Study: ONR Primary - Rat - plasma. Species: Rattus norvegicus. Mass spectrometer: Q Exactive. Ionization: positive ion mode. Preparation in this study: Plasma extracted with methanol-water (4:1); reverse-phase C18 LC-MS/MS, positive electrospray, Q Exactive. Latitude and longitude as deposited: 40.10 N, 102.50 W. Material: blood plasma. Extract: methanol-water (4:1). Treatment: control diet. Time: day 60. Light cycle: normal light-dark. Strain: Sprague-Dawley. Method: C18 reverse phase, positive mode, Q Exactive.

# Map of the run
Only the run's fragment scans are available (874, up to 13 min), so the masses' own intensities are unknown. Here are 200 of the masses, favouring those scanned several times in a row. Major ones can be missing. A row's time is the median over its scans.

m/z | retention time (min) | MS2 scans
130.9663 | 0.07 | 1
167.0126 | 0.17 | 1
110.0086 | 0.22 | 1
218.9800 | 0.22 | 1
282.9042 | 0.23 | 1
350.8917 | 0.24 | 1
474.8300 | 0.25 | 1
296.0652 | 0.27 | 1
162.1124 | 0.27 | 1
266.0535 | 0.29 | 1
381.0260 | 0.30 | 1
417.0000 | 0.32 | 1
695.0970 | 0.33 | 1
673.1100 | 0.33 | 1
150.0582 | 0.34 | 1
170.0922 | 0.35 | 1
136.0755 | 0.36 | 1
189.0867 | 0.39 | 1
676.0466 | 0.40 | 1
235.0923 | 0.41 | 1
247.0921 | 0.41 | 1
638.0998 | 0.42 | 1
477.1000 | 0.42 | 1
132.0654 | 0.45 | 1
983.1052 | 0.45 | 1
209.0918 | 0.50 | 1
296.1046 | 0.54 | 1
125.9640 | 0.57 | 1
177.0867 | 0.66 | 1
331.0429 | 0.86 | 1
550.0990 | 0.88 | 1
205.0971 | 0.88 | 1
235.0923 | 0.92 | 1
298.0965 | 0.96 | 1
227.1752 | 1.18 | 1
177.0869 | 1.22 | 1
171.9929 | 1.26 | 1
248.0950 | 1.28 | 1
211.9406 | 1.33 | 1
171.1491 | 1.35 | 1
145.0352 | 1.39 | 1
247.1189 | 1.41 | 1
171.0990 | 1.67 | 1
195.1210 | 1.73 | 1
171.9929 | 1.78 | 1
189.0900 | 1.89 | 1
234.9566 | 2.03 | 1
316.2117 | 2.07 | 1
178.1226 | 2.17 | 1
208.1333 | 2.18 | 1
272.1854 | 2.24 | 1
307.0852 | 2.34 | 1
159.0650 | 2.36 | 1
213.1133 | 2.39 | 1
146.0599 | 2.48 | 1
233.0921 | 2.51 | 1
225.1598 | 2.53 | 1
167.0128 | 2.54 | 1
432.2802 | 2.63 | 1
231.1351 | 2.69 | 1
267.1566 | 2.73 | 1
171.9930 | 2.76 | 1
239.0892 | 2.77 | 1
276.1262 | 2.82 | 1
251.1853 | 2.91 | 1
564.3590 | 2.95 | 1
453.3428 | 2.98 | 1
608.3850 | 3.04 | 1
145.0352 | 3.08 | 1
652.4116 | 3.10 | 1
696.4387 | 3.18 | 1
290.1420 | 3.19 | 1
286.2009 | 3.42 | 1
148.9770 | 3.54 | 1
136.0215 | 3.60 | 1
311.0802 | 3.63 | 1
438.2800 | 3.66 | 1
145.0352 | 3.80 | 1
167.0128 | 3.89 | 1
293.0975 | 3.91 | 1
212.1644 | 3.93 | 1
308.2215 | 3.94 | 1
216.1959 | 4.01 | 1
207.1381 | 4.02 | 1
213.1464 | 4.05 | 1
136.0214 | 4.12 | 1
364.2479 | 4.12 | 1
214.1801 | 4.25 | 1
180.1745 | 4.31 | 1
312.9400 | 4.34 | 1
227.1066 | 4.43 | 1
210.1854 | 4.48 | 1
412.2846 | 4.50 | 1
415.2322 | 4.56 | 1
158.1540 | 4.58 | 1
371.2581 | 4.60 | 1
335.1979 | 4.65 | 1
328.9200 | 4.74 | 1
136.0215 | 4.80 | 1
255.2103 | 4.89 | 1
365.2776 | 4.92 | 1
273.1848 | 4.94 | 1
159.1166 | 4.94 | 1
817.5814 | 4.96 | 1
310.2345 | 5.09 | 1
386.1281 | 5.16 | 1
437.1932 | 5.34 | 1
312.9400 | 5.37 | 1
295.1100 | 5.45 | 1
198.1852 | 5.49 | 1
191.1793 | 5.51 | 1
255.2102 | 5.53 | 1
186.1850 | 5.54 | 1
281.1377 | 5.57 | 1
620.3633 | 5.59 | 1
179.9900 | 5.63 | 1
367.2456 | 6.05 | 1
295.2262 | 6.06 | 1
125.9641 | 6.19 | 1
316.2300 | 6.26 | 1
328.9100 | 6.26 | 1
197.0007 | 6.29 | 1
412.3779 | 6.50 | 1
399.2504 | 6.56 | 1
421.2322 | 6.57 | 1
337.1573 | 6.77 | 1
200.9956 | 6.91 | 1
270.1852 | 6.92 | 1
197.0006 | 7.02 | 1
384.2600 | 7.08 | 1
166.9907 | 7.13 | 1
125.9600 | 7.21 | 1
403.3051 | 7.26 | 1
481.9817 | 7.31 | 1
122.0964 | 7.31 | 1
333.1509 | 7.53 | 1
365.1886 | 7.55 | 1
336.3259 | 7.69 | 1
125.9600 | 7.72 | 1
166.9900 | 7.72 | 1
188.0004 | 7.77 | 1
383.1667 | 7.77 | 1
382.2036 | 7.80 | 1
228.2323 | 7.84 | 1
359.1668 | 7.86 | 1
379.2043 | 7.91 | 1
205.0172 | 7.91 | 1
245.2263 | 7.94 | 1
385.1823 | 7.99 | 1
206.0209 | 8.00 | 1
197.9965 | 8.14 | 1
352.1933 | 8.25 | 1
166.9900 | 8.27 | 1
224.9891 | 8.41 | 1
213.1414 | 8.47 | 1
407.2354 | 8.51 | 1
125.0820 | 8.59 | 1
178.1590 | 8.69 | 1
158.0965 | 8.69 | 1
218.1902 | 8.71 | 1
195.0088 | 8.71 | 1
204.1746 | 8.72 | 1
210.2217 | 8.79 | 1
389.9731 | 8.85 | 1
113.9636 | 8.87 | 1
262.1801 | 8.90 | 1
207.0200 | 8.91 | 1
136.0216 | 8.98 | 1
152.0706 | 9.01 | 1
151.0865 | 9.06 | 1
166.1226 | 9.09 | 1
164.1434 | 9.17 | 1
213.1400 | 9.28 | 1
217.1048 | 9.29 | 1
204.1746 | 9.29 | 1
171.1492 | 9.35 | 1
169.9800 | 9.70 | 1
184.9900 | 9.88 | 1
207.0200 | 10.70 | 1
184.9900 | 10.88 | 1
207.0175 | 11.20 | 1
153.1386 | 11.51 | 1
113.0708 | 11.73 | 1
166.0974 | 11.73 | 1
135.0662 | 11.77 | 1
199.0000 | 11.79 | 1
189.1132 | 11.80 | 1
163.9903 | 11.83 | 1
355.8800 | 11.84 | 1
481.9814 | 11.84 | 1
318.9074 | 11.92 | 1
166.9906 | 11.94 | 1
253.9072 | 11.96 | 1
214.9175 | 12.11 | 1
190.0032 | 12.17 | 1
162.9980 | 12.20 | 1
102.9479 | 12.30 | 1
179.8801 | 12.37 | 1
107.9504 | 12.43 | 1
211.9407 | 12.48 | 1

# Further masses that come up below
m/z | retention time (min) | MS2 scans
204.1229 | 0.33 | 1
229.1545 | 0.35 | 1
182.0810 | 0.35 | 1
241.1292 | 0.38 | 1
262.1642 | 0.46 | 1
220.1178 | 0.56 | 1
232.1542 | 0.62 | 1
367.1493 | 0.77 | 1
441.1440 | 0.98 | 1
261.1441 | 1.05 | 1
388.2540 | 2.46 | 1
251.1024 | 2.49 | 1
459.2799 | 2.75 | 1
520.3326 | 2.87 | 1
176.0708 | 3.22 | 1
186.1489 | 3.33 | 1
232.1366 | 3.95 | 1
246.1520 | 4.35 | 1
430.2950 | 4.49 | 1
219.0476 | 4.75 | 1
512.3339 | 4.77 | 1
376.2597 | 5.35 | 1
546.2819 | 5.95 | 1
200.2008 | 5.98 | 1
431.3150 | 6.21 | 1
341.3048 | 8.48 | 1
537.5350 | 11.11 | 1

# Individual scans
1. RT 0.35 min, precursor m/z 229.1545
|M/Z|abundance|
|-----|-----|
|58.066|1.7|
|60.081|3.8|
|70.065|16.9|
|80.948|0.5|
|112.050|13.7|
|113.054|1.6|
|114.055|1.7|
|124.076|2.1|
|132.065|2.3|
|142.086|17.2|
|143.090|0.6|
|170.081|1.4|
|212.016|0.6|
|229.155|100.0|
Assigned product ions: 142.086 C7H12NO2+, 70.065 C4H8N+, 60.081 C3H10N+. [M]+ of C11H21N2O3, probably Tmap, CC(C(=O)N1CCCC1C(=O)[O-])[N+](C)(C)C. (p = 0.71).
Chance of each structure for C11H20N2O3 [M]+:
- Tmap, CC(C(=O)N1CCCC1C(=O)[O-])[N+](C)(C)C (71%)
- none of these (29%)

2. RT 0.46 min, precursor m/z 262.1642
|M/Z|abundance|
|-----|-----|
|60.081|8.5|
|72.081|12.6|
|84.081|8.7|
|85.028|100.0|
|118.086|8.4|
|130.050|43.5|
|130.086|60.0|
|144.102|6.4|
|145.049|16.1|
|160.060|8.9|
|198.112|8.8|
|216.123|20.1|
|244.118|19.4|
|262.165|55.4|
Assigned product ions: 216.123 C10H18NO4+, 145.049 C6H9O4+, 130.086 C6H12NO2+, 130.050 C5H8NO3+, 85.028 C4H5O2+, 72.081 C4H10N+. CAR 5:0;O, C12H23NO5, [M+H]+; acylcarnitine by its class-specific fragments.

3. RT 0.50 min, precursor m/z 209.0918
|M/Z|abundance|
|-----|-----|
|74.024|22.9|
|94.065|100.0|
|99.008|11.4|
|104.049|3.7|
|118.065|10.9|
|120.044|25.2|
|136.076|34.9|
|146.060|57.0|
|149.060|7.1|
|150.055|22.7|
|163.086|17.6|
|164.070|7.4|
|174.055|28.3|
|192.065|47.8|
Assigned product ions: 192.065 C10H10NO3+, 174.055 C10H8NO2+, 146.060 C9H8NO+, 136.076 C8H10NO+, 120.044 C7H6NO+, 94.065 C6H8N+. Kynurenine, C10H12N2O3, [M+H]+, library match (level 2). SMILES Nc1ccccc1C(=O)CC(N)C(=O)O

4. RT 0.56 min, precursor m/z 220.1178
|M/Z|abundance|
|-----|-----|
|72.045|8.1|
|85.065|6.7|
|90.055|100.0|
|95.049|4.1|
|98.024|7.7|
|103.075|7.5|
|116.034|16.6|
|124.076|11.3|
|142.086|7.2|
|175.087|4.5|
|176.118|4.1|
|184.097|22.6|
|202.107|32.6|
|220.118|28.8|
Losses: H2O (water) to 202.107, H4O2 (two waters) to 184.097. [M+H]+, C9H17NO5, CC(C)(CO)C(O)C(=O)NCCC(=O)O, pantothenic acid [level 2]

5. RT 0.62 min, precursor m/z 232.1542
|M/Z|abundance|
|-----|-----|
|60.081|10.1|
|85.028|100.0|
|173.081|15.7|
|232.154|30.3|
Assigned ions: 173.081 C8H13O4+, 85.028 C4H5O2+, 60.081 C3H10N+. CAR 4:0, C11H21NO4, [M+H]+; acylcarnitine by its class-specific fragments.

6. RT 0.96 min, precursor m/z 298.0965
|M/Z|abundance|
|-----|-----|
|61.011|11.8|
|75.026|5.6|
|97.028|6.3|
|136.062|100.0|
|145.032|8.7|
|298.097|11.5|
Fragments: 136.062 C5H6N5+, 61.011 C2H5S+. [M+H]+ of 5'-methylthioadenosine (C11H15N5O3S); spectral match. C1(O)C(O)C(CSC)OC1n1cnc2c(N)ncnc21

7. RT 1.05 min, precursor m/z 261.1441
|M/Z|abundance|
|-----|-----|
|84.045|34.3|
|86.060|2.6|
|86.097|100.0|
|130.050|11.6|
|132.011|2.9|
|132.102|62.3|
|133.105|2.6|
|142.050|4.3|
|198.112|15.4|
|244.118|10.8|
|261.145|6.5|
Neutral losses: H3N (ammonia) to 244.118, C5H7NO3 (pyroglutamic acid) to 132.102. Diagnostic: 86.097 leucine/isoleucine immonium. [M+H]+ of gamma-Glutamylleucine (C11H20N2O5); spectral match. CC(C)CC(NC(=O)CCC(N)C(=O)O)C(=O)O No standard was run, so an isomer is possible.

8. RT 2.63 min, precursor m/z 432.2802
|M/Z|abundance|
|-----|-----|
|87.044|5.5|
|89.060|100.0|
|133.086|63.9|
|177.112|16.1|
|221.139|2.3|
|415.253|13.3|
Assigned product ions: 133.086 C6H13O3+, 89.060 C4H9O2+. [M+NH4]+ of C18H38O10, probably Nonaethylene glycol, OCCOCCOCCOCCOCCOCCOCCOCCOCCO. (p = 0.88). Likely class: Organooxygen compounds.
Chance of each structure for C18H38O10 [M+NH4]+:
- Nonaethylene glycol, OCCOCCOCCOCCOCCOCCOCCOCCOCCO (88%)
- none of these (12%)

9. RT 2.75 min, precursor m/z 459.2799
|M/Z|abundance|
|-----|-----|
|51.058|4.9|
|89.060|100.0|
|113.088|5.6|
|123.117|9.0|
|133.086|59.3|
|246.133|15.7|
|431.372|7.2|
Fragment formulas: 133.086 C6H13O3+, 123.117 C9H15+, 89.060 C4H9O2+. [M+H]+ of C20H42O11, probably decaethylene glycol, OCCOCCOCCOCCOCCOCCOCCOCCOCCOCCO. (p = 0.88).
Chance of each structure for C20H42O11 [M+H]+:
- decaethylene glycol, OCCOCCOCCOCCOCCOCCOCCOCCOCCOCCO (88%)
- none of these (12%)

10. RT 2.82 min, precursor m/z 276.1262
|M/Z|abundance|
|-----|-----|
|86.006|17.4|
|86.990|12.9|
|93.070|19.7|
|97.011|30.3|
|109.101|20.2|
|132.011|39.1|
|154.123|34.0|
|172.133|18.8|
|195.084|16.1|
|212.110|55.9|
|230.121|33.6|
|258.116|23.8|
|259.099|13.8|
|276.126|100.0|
Assigned product ions: 212.110 C11H18NOS+, 154.123 C9H16NO+, 132.011 C4H6NO2S+. [M+H]+ of C12H21NO4S; best candidate, uncertain: 2-(7-carboxyheptyl)-1,3-thiazolidine-4-carboxylic acid, O=C(O)CCCCCCCC1NC(C(=O)O)CS1. (p = 0.68).
Chance of each structure for C12H21NO4S [M+H]+:
- 2-(7-carboxyheptyl)-1,3-thiazolidine-4-carboxylic acid, O=C(O)CCCCCCCC1NC(C(=O)O)CS1 (68%)
- none of these (32%)

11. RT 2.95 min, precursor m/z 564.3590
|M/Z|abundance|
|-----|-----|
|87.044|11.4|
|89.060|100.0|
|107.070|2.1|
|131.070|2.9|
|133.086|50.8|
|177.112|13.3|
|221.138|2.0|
Fragment formulas: 221.138 C10H21O5+, 177.112 C8H17O4+, 133.086 C6H13O3+, 131.070 C6H11O3+, 89.060 C4H9O2+, 87.044 C4H7O2+. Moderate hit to dodecaethylene glycol, OCCOCCOCCOCCOCCOCCOCCOCCOCCOCCOCCOCCO; C24H50O13 as [M+NH4]+. The formula is firmer than the structure.

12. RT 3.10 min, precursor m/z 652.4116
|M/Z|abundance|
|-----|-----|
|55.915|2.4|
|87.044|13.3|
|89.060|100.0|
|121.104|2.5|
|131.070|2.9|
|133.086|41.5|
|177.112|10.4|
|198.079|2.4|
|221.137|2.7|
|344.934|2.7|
Fragment formulas: 133.086 C6H13O3+, 89.060 C4H9O2+. [M+NH4]+ of C28H58O15. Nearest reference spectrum HO-PEG14-OH, OCCOCCOCCOCCOCCOCCOCCOCCOCCOCCOCCOCCOCCOCCO; the fit is partial, so an isomer is as likely.

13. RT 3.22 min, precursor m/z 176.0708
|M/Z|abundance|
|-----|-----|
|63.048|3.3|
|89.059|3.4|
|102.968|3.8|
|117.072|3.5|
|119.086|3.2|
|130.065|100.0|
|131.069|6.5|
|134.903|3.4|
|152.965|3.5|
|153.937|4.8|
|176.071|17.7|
[M+H]+ of C10H9NO2, probably Indole-3-acetic acid, O=C(O)Cc1c[nH]c2ccccc12. (p = 0.75).
Chance of each structure for C10H9NO2 [M+H]+:
- Indole-3-acetic acid, O=C(O)Cc1c[nH]c2ccccc12 (75%)
- none of these (25%)

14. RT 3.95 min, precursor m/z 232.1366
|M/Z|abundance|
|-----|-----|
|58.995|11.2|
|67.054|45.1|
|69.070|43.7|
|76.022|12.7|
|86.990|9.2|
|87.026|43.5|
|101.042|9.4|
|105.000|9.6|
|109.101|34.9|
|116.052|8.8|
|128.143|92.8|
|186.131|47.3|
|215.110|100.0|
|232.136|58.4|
Assigned product ions: 215.110 C11H19O2S+, 186.131 C10H20NS+, 128.143 C8H18N+. [M+H]+ of C11H21NO2S; best candidate, uncertain: 2-heptyl-1,3-thiazolidine-4-carboxylic acid, CCCCCCCC1NC(C(=O)O)CS1. (p = 0.70). Likely class: Carboxylic acids and derivatives.
Chance of each structure for C11H21NO2S [M+H]+:
- 2-heptyl-1,3-thiazolidine-4-carboxylic acid, CCCCCCCC1NC(C(=O)O)CS1 (70%)
- 2-heptan-3-yl-1,3-thiazolidine-4-carboxylic acid, CCCCC(CC)C1NC(C(=O)O)CS1 (3%)
- none of these (27%)

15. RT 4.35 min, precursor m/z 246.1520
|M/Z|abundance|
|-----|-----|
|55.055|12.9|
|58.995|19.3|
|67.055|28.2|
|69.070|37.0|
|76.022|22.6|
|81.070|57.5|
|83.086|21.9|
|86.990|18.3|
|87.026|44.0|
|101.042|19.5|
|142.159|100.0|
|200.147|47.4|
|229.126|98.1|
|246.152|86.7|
Peaks explained: 229.126 C12H21O2S+, 200.147 C11H22NS+, 142.159 C9H20N+, 87.026 C4H7S+, 81.070 C6H9+, 69.070 C5H9+. [M+H]+ of C12H23NO2S, probably 2-octyl-1,3-thiazolidine-4-carboxylic acid, CCCCCCCCC1NC(C(=O)O)CS1. (p = 0.70). Likely class: Carboxylic acids and derivatives.
Chance of each structure for C12H23NO2S [M+H]+:
- 2-octyl-1,3-thiazolidine-4-carboxylic acid, CCCCCCCCC1NC(C(=O)O)CS1 (70%)
- none of these (30%)

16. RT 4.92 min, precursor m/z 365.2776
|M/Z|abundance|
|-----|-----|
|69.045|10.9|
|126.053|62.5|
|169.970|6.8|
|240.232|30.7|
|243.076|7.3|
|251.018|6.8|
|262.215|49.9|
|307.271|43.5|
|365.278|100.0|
Assigned product ions: 307.271 C17H36N2NaO+, 262.215 C15H29NNaO+, 126.053 C4H9NNaO2+. Lauramidopropyl betaine, CCCCCCCCCCCC(=O)NCCC[N+](C)(C)CC(=O)[O-] or a close isomer (C19H38N2O3, [M+Na]+). (p = 0.93)

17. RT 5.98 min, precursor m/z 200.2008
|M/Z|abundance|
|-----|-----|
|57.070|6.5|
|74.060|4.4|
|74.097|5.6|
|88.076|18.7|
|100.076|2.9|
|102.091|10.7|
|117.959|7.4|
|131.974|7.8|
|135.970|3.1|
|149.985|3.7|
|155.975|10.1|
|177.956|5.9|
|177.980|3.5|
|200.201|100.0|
Fragment formulas: 102.091 C5H12NO+, 100.076 C5H10NO+, 88.076 C4H10NO+, 74.097 C4H12N+, 74.060 C3H8NO+, 57.070 C4H9+. Tentatively Dodecanamide, CCCCCCCCCCCC(N)=O or a related isomer (C12H25NO, [M+H]+). (p = 0.60)

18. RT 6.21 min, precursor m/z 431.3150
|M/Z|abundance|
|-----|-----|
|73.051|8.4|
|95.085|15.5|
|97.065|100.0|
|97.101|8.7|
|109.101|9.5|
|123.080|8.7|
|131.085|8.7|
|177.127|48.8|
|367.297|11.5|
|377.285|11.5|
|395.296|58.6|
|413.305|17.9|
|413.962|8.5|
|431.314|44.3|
Assigned product ions: 413.305 C27H41O3+, 377.285 C27H37O+, 177.127 C12H17O+, 109.101 C8H13+, 97.065 C6H9O+, 95.085 C7H11+. [M+H]+ of C27H42O4, probably CC(CCCC(C)C1CCC2C3C(O)CC4=CC(=O)CCC4(C)C3CCC12C)C(=O)O. (p = 0.89).
Chance of each structure for C27H42O4 [M+H]+:
- CC(CCCC(C)C1CCC2C3C(O)CC4=CC(=O)CCC4(C)C3CCC12C)C(=O)O (89%)
- none of these (11%)

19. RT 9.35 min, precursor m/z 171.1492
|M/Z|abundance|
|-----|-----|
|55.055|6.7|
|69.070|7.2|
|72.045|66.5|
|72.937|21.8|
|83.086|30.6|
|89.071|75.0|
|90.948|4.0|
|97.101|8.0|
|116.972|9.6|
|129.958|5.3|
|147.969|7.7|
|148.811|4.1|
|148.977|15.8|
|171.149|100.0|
Fragment formulas: 89.071 C3H9N2O+, 72.045 C3H6NO+. [M+H]+ of C9H18N2O; best candidate, uncertain: 3-Cyclohexyl-1,1-dimethylurea, CN(C)C(=O)NC1CCCCC1. (p = 0.59).
Chance of each structure for C9H18N2O [M+H]+:
- 3-Cyclohexyl-1,1-dimethylurea, CN(C)C(=O)NC1CCCCC1 (59%)
- none of these (41%)

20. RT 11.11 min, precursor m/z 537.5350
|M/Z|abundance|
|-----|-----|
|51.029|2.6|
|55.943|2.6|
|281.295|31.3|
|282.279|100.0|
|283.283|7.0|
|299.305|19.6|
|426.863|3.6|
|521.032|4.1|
Peaks explained: 299.305 C18H39N2O+, 282.279 C18H36NO+, 281.295 C18H37N2+. Tentatively N-[2-(hexadecanoylamino)ethyl]hexadecanamide, CCCCCCCCCCCCCCCC(=O)NCCNC(=O)CCCCCCCCCCCCCCC or a related isomer (C34H68N2O2, [M+H]+). (p = 0.68) Likely class: Fatty Acyls.

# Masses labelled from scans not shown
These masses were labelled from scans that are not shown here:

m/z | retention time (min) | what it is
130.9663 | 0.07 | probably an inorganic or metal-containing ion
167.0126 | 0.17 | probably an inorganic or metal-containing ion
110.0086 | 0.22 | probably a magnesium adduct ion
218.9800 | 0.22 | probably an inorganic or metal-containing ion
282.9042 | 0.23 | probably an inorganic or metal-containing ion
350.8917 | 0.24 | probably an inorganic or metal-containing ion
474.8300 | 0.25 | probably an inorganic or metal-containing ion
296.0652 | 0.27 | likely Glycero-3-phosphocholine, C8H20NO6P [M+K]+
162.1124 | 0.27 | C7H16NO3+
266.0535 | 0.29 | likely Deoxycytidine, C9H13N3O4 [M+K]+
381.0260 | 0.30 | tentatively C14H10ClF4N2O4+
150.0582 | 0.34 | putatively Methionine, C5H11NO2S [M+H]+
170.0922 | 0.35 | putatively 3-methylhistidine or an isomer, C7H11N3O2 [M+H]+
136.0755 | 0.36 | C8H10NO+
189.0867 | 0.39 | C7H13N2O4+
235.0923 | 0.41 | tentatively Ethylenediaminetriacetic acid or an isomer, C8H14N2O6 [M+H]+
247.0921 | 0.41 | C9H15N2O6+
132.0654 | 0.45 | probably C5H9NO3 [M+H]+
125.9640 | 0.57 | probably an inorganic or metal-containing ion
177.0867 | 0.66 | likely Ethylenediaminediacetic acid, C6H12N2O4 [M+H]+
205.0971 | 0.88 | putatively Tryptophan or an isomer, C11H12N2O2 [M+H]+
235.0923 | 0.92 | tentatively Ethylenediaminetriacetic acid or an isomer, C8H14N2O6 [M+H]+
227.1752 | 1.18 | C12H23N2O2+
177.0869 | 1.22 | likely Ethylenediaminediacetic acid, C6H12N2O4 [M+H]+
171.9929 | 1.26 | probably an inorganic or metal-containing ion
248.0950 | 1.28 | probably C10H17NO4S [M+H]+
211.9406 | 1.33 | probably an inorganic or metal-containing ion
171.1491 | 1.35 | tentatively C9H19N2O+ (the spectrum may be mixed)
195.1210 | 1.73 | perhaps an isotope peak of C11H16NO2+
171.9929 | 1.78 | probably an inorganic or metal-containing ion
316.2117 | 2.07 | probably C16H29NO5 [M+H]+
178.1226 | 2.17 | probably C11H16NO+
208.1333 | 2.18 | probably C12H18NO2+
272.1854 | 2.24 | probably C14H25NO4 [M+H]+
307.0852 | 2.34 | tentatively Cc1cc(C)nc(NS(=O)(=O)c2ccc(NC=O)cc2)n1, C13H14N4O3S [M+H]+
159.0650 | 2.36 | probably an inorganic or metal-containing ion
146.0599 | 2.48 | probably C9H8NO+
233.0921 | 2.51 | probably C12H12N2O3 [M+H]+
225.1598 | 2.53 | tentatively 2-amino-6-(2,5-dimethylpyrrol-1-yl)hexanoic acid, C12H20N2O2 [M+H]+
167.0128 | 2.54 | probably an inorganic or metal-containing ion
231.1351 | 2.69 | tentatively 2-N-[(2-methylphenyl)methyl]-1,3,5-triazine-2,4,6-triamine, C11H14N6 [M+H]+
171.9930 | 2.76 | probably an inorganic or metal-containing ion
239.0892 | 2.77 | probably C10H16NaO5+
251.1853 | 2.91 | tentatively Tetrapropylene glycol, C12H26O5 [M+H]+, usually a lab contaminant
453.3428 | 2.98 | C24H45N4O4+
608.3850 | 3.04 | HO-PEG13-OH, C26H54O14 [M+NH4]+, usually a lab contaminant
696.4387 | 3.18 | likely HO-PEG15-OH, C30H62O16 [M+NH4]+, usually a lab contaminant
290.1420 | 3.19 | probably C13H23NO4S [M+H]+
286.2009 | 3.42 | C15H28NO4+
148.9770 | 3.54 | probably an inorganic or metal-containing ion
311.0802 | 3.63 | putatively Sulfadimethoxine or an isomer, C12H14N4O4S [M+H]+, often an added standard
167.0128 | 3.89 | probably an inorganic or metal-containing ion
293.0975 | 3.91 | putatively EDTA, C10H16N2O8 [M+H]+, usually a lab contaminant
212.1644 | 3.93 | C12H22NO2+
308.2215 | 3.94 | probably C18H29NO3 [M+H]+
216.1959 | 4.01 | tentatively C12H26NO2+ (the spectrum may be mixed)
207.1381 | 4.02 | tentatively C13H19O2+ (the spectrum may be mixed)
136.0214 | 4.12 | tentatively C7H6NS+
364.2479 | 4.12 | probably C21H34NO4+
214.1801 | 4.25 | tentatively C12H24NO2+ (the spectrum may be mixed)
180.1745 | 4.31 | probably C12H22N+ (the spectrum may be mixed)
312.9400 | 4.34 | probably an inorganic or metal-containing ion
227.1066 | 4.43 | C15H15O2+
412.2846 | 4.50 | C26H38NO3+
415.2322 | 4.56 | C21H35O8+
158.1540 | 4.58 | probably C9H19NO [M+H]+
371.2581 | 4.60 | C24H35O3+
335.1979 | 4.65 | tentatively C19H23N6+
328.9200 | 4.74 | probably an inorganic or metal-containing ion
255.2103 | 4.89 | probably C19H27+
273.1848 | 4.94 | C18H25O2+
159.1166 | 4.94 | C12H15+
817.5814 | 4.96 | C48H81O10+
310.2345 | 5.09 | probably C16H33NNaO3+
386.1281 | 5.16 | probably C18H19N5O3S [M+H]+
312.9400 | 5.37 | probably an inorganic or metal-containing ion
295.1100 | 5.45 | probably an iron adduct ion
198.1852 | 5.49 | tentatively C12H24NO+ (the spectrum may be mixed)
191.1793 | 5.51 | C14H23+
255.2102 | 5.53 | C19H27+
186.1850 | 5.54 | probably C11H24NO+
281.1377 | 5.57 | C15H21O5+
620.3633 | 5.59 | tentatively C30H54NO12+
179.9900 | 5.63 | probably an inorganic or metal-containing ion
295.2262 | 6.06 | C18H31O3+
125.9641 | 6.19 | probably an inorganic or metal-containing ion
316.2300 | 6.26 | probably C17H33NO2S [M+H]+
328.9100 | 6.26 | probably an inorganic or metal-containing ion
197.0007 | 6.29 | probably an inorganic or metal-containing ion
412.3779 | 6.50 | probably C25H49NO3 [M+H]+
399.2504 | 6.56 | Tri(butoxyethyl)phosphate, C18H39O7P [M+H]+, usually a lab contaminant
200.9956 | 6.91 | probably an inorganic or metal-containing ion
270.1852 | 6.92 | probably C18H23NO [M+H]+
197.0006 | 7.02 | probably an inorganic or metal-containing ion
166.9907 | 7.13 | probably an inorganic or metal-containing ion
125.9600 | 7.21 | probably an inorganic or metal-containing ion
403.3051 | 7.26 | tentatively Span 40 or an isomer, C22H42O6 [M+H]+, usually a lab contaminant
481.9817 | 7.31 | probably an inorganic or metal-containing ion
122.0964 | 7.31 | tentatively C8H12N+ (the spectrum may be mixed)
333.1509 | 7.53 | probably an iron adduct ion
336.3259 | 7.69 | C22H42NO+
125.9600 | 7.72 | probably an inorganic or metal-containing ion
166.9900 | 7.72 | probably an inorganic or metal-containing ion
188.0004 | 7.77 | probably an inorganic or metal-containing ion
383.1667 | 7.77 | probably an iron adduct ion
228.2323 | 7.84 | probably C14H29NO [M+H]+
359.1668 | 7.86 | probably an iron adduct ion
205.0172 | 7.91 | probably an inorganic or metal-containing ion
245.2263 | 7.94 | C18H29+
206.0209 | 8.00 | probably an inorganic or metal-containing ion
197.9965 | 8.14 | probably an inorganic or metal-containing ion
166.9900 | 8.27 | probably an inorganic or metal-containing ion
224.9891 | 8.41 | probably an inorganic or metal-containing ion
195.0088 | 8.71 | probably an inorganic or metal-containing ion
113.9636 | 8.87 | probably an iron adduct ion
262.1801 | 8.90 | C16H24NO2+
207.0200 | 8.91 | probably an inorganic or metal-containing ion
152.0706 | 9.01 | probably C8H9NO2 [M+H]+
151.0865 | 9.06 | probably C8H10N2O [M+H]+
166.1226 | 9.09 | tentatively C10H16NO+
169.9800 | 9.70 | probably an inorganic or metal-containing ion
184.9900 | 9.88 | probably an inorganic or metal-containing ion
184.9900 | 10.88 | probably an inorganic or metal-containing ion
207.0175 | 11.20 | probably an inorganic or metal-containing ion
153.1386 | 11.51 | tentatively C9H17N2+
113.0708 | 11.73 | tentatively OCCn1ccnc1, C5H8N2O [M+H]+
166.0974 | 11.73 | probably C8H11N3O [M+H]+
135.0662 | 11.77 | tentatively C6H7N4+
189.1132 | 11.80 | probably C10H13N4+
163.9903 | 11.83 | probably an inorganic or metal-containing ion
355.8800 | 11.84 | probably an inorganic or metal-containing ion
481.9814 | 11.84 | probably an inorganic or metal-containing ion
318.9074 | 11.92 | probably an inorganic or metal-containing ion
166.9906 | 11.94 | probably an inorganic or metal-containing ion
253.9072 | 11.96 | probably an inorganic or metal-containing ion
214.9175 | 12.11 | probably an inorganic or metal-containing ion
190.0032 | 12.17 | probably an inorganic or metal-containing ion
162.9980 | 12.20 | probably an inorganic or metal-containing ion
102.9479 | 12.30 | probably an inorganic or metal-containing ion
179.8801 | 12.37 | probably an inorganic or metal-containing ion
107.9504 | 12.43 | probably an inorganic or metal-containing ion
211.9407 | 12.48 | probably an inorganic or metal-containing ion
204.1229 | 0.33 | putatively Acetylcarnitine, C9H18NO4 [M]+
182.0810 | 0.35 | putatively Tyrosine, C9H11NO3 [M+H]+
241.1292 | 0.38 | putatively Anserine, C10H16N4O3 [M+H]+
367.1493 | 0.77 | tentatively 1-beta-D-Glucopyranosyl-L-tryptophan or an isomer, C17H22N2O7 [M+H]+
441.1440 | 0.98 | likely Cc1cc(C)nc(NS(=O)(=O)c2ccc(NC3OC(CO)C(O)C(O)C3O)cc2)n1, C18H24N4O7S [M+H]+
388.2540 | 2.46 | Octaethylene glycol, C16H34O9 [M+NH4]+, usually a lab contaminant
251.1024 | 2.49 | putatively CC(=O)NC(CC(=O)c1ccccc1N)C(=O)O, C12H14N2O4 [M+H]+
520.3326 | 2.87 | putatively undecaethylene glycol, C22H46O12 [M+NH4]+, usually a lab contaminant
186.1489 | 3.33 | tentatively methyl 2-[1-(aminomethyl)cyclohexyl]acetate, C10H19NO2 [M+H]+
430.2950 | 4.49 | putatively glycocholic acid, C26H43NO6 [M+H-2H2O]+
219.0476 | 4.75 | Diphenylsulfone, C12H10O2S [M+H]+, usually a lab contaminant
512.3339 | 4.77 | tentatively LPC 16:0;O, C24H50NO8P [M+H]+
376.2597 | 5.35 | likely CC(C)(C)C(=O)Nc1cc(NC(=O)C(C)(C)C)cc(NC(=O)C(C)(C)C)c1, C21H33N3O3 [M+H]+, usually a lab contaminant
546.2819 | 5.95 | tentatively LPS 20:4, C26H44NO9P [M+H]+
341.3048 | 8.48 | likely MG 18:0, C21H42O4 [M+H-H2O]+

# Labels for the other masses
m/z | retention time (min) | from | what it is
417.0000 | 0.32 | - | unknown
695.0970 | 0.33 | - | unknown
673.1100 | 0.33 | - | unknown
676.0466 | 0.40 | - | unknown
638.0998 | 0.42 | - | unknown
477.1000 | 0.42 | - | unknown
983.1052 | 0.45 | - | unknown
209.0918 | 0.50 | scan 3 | putatively Kynurenine, C10H12N2O3 [M+H]+
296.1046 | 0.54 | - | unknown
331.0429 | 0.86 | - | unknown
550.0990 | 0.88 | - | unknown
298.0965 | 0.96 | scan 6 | putatively 5'-methylthioadenosine, C11H15N5O3S [M+H]+
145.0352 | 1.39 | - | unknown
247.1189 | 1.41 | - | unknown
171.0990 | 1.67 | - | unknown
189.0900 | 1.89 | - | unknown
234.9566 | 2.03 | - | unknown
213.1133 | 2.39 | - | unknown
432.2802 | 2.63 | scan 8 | likely Nonaethylene glycol, C18H38O10 [M+NH4]+, usually a lab contaminant
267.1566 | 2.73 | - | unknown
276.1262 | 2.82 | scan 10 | tentatively 2-(7-carboxyheptyl)-1,3-thiazolidine-4-carboxylic acid, C12H21NO4S [M+H]+
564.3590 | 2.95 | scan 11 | tentatively dodecaethylene glycol or an isomer, C24H50O13 [M+NH4]+, usually a lab contaminant
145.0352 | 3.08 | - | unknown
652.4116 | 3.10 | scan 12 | tentatively HO-PEG14-OH or an isomer, C28H58O15 [M+NH4]+, usually a lab contaminant
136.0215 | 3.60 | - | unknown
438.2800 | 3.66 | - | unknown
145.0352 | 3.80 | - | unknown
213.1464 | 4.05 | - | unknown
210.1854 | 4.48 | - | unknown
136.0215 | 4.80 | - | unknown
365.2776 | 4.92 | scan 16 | Lauramidopropyl betaine or an isomer, C19H38N2O3 [M+Na]+, usually a lab contaminant
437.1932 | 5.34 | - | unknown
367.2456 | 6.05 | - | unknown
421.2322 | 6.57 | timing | probably [M+Na]+ of the molecule that gives 399.2504 (Tri(butoxyethyl)phosphate), usually a lab contaminant
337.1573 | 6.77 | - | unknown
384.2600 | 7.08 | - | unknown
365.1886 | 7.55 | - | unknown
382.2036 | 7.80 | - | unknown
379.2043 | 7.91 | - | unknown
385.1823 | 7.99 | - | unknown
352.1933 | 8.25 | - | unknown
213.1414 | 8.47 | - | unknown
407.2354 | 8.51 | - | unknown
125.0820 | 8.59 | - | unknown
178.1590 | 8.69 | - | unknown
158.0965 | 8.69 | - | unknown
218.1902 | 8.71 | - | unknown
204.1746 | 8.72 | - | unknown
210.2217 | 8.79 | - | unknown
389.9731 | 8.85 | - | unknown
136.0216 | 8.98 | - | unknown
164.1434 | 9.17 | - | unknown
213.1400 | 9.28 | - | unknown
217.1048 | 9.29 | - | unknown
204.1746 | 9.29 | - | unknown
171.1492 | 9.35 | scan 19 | tentatively 3-Cyclohexyl-1,1-dimethylurea, C9H18N2O [M+H]+
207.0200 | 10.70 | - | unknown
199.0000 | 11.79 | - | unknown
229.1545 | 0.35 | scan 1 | likely Tmap, C11H21N2O3 [M]+
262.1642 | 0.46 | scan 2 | CAR 5:0;O, C12H23NO5 [M+H]+
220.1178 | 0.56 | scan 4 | putatively pantothenic acid, C9H17NO5 [M+H]+
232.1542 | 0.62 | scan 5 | CAR 4:0, C11H21NO4 [M+H]+
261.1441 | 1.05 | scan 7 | putatively gamma-Glutamylleucine or an isomer, C11H20N2O5 [M+H]+
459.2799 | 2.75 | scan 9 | likely decaethylene glycol, C20H42O11 [M+H]+, usually a lab contaminant
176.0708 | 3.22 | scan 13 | likely Indole-3-acetic acid, C10H9NO2 [M+H]+
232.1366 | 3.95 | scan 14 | tentatively 2-heptyl-1,3-thiazolidine-4-carboxylic acid, C11H21NO2S [M+H]+
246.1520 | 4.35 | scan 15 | likely 2-octyl-1,3-thiazolidine-4-carboxylic acid, C12H23NO2S [M+H]+
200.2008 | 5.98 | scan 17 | tentatively Dodecanamide or an isomer, C12H25NO [M+H]+, usually a lab contaminant
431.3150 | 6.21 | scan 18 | likely CC(CCCC(C)C1CCC2C3C(O)CC4=CC(=O)CCC4(C)C3CCC12C)C(=O)O, C27H42O4 [M+H]+
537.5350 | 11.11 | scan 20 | tentatively N-[2-(hexadecanoylamino)ethyl]hexadecanamide or an isomer, C34H68N2O2 [M+H]+, usually a lab contaminant

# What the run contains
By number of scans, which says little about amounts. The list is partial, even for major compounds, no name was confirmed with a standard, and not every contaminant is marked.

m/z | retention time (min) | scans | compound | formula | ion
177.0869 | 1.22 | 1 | likely Ethylenediaminediacetic acid | C6H12N2O4 | [M+H]+
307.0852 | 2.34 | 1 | tentatively Cc1cc(C)nc(NS(=O)(=O)c2ccc(NC=O)cc2)n1 | C13H14N4O3S | [M+H]+
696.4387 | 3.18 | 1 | likely HO-PEG15-OH, usually a lab contaminant | C30H62O16 | [M+NH4]+
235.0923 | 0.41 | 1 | tentatively Ethylenediaminetriacetic acid or an isomer | C8H14N2O6 | [M+H]+
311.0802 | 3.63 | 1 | putatively Sulfadimethoxine or an isomer, often an added standard | C12H14N4O4S | [M+H]+
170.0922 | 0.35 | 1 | putatively 3-methylhistidine or an isomer | C7H11N3O2 | [M+H]+
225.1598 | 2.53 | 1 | tentatively 2-amino-6-(2,5-dimethylpyrrol-1-yl)hexanoic acid | C12H20N2O2 | [M+H]+
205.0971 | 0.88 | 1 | putatively Tryptophan or an isomer | C11H12N2O2 | [M+H]+
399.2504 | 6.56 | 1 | Tri(butoxyethyl)phosphate, usually a lab contaminant | C18H39O7P | [M+H]+
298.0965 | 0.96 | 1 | putatively 5'-methylthioadenosine | C11H15N5O3S | [M+H]+
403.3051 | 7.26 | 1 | tentatively Span 40 or an isomer, usually a lab contaminant | C22H42O6 | [M+H]+
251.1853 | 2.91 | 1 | tentatively Tetrapropylene glycol, usually a lab contaminant | C12H26O5 | [M+H]+
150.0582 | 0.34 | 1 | putatively Methionine | C5H11NO2S | [M+H]+
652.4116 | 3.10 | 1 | tentatively HO-PEG14-OH or an isomer, usually a lab contaminant | C28H58O15 | [M+NH4]+
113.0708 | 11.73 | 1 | tentatively OCCn1ccnc1 | C5H8N2O | [M+H]+
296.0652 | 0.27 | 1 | likely Glycero-3-phosphocholine | C8H20NO6P | [M+K]+
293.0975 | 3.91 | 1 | putatively EDTA, usually a lab contaminant | C10H16N2O8 | [M+H]+
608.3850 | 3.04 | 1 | HO-PEG13-OH, usually a lab contaminant | C26H54O14 | [M+NH4]+
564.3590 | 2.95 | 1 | tentatively dodecaethylene glycol or an isomer, usually a lab contaminant | C24H50O13 | [M+NH4]+
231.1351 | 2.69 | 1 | tentatively 2-N-[(2-methylphenyl)methyl]-1,3,5-triazine-2,4,6-triamine | C11H14N6 | [M+H]+
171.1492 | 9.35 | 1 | tentatively 3-Cyclohexyl-1,1-dimethylurea | C9H18N2O | [M+H]+
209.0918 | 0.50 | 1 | putatively Kynurenine | C10H12N2O3 | [M+H]+
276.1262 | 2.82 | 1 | tentatively 2-(7-carboxyheptyl)-1,3-thiazolidine-4-carboxylic acid | C12H21NO4S | [M+H]+
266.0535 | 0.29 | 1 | likely Deoxycytidine | C9H13N3O4 | [M+K]+
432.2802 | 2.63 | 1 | likely Nonaethylene glycol, usually a lab contaminant | C18H38O10 | [M+NH4]+
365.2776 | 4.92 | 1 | Lauramidopropyl betaine or an isomer, usually a lab contaminant | C19H38N2O3 | [M+Na]+
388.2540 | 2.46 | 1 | Octaethylene glycol, usually a lab contaminant | C16H34O9 | [M+NH4]+
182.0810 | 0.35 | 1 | putatively Tyrosine | C9H11NO3 | [M+H]+
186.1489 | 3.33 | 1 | tentatively methyl 2-[1-(aminomethyl)cyclohexyl]acetate | C10H19NO2 | [M+H]+
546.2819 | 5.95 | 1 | tentatively LPS 20:4 | C26H44NO9P | [M+H]+
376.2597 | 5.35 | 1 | likely CC(C)(C)C(=O)Nc1cc(NC(=O)C(C)(C)C)cc(NC(=O)C(C)(C)C)c1, usually a lab contaminant | C21H33N3O3 | [M+H]+
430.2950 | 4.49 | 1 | putatively glycocholic acid | C26H43NO6 | [M+H-2H2O]+
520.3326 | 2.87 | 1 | putatively undecaethylene glycol, usually a lab contaminant | C22H46O12 | [M+NH4]+
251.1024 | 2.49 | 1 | putatively CC(=O)NC(CC(=O)c1ccccc1N)C(=O)O | C12H14N2O4 | [M+H]+
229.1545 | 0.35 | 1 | likely Tmap | C11H21N2O3 | [M]+
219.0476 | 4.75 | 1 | Diphenylsulfone, usually a lab contaminant | C12H10O2S | [M+H]+
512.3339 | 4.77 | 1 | tentatively LPC 16:0;O | C24H50NO8P | [M+H]+
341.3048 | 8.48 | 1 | likely MG 18:0 | C21H42O4 | [M+H-H2O]+
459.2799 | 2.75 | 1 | likely decaethylene glycol, usually a lab contaminant | C20H42O11 | [M+H]+
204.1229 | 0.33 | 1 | putatively Acetylcarnitine | C9H18NO4 | [M]+
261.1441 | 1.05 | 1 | putatively gamma-Glutamylleucine or an isomer | C11H20N2O5 | [M+H]+
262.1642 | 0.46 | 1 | CAR 5:0;O | C12H23NO5 | [M+H]+
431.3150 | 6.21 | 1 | likely CC(CCCC(C)C1CCC2C3C(O)CC4=CC(=O)CCC4(C)C3CCC12C)C(=O)O | C27H42O4 | [M+H]+
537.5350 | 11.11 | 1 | tentatively N-[2-(hexadecanoylamino)ethyl]hexadecanamide or an isomer, usually a lab contaminant | C34H68N2O2 | [M+H]+
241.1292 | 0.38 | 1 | putatively Anserine | C10H16N4O3 | [M+H]+
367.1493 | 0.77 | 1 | tentatively 1-beta-D-Glucopyranosyl-L-tryptophan or an isomer | C17H22N2O7 | [M+H]+
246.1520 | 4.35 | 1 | likely 2-octyl-1,3-thiazolidine-4-carboxylic acid | C12H23NO2S | [M+H]+
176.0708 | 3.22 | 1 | likely Indole-3-acetic acid | C10H9NO2 | [M+H]+
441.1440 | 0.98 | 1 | likely Cc1cc(C)nc(NS(=O)(=O)c2ccc(NC3OC(CO)C(O)C(O)C3O)cc2)n1 | C18H24N4O7S | [M+H]+
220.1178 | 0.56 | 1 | putatively pantothenic acid | C9H17NO5 | [M+H]+
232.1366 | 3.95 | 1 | tentatively 2-heptyl-1,3-thiazolidine-4-carboxylic acid | C11H21NO2S | [M+H]+
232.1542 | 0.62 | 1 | CAR 4:0 | C11H21NO4 | [M+H]+
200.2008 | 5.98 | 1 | tentatively Dodecanamide or an isomer, usually a lab contaminant | C12H25NO | [M+H]+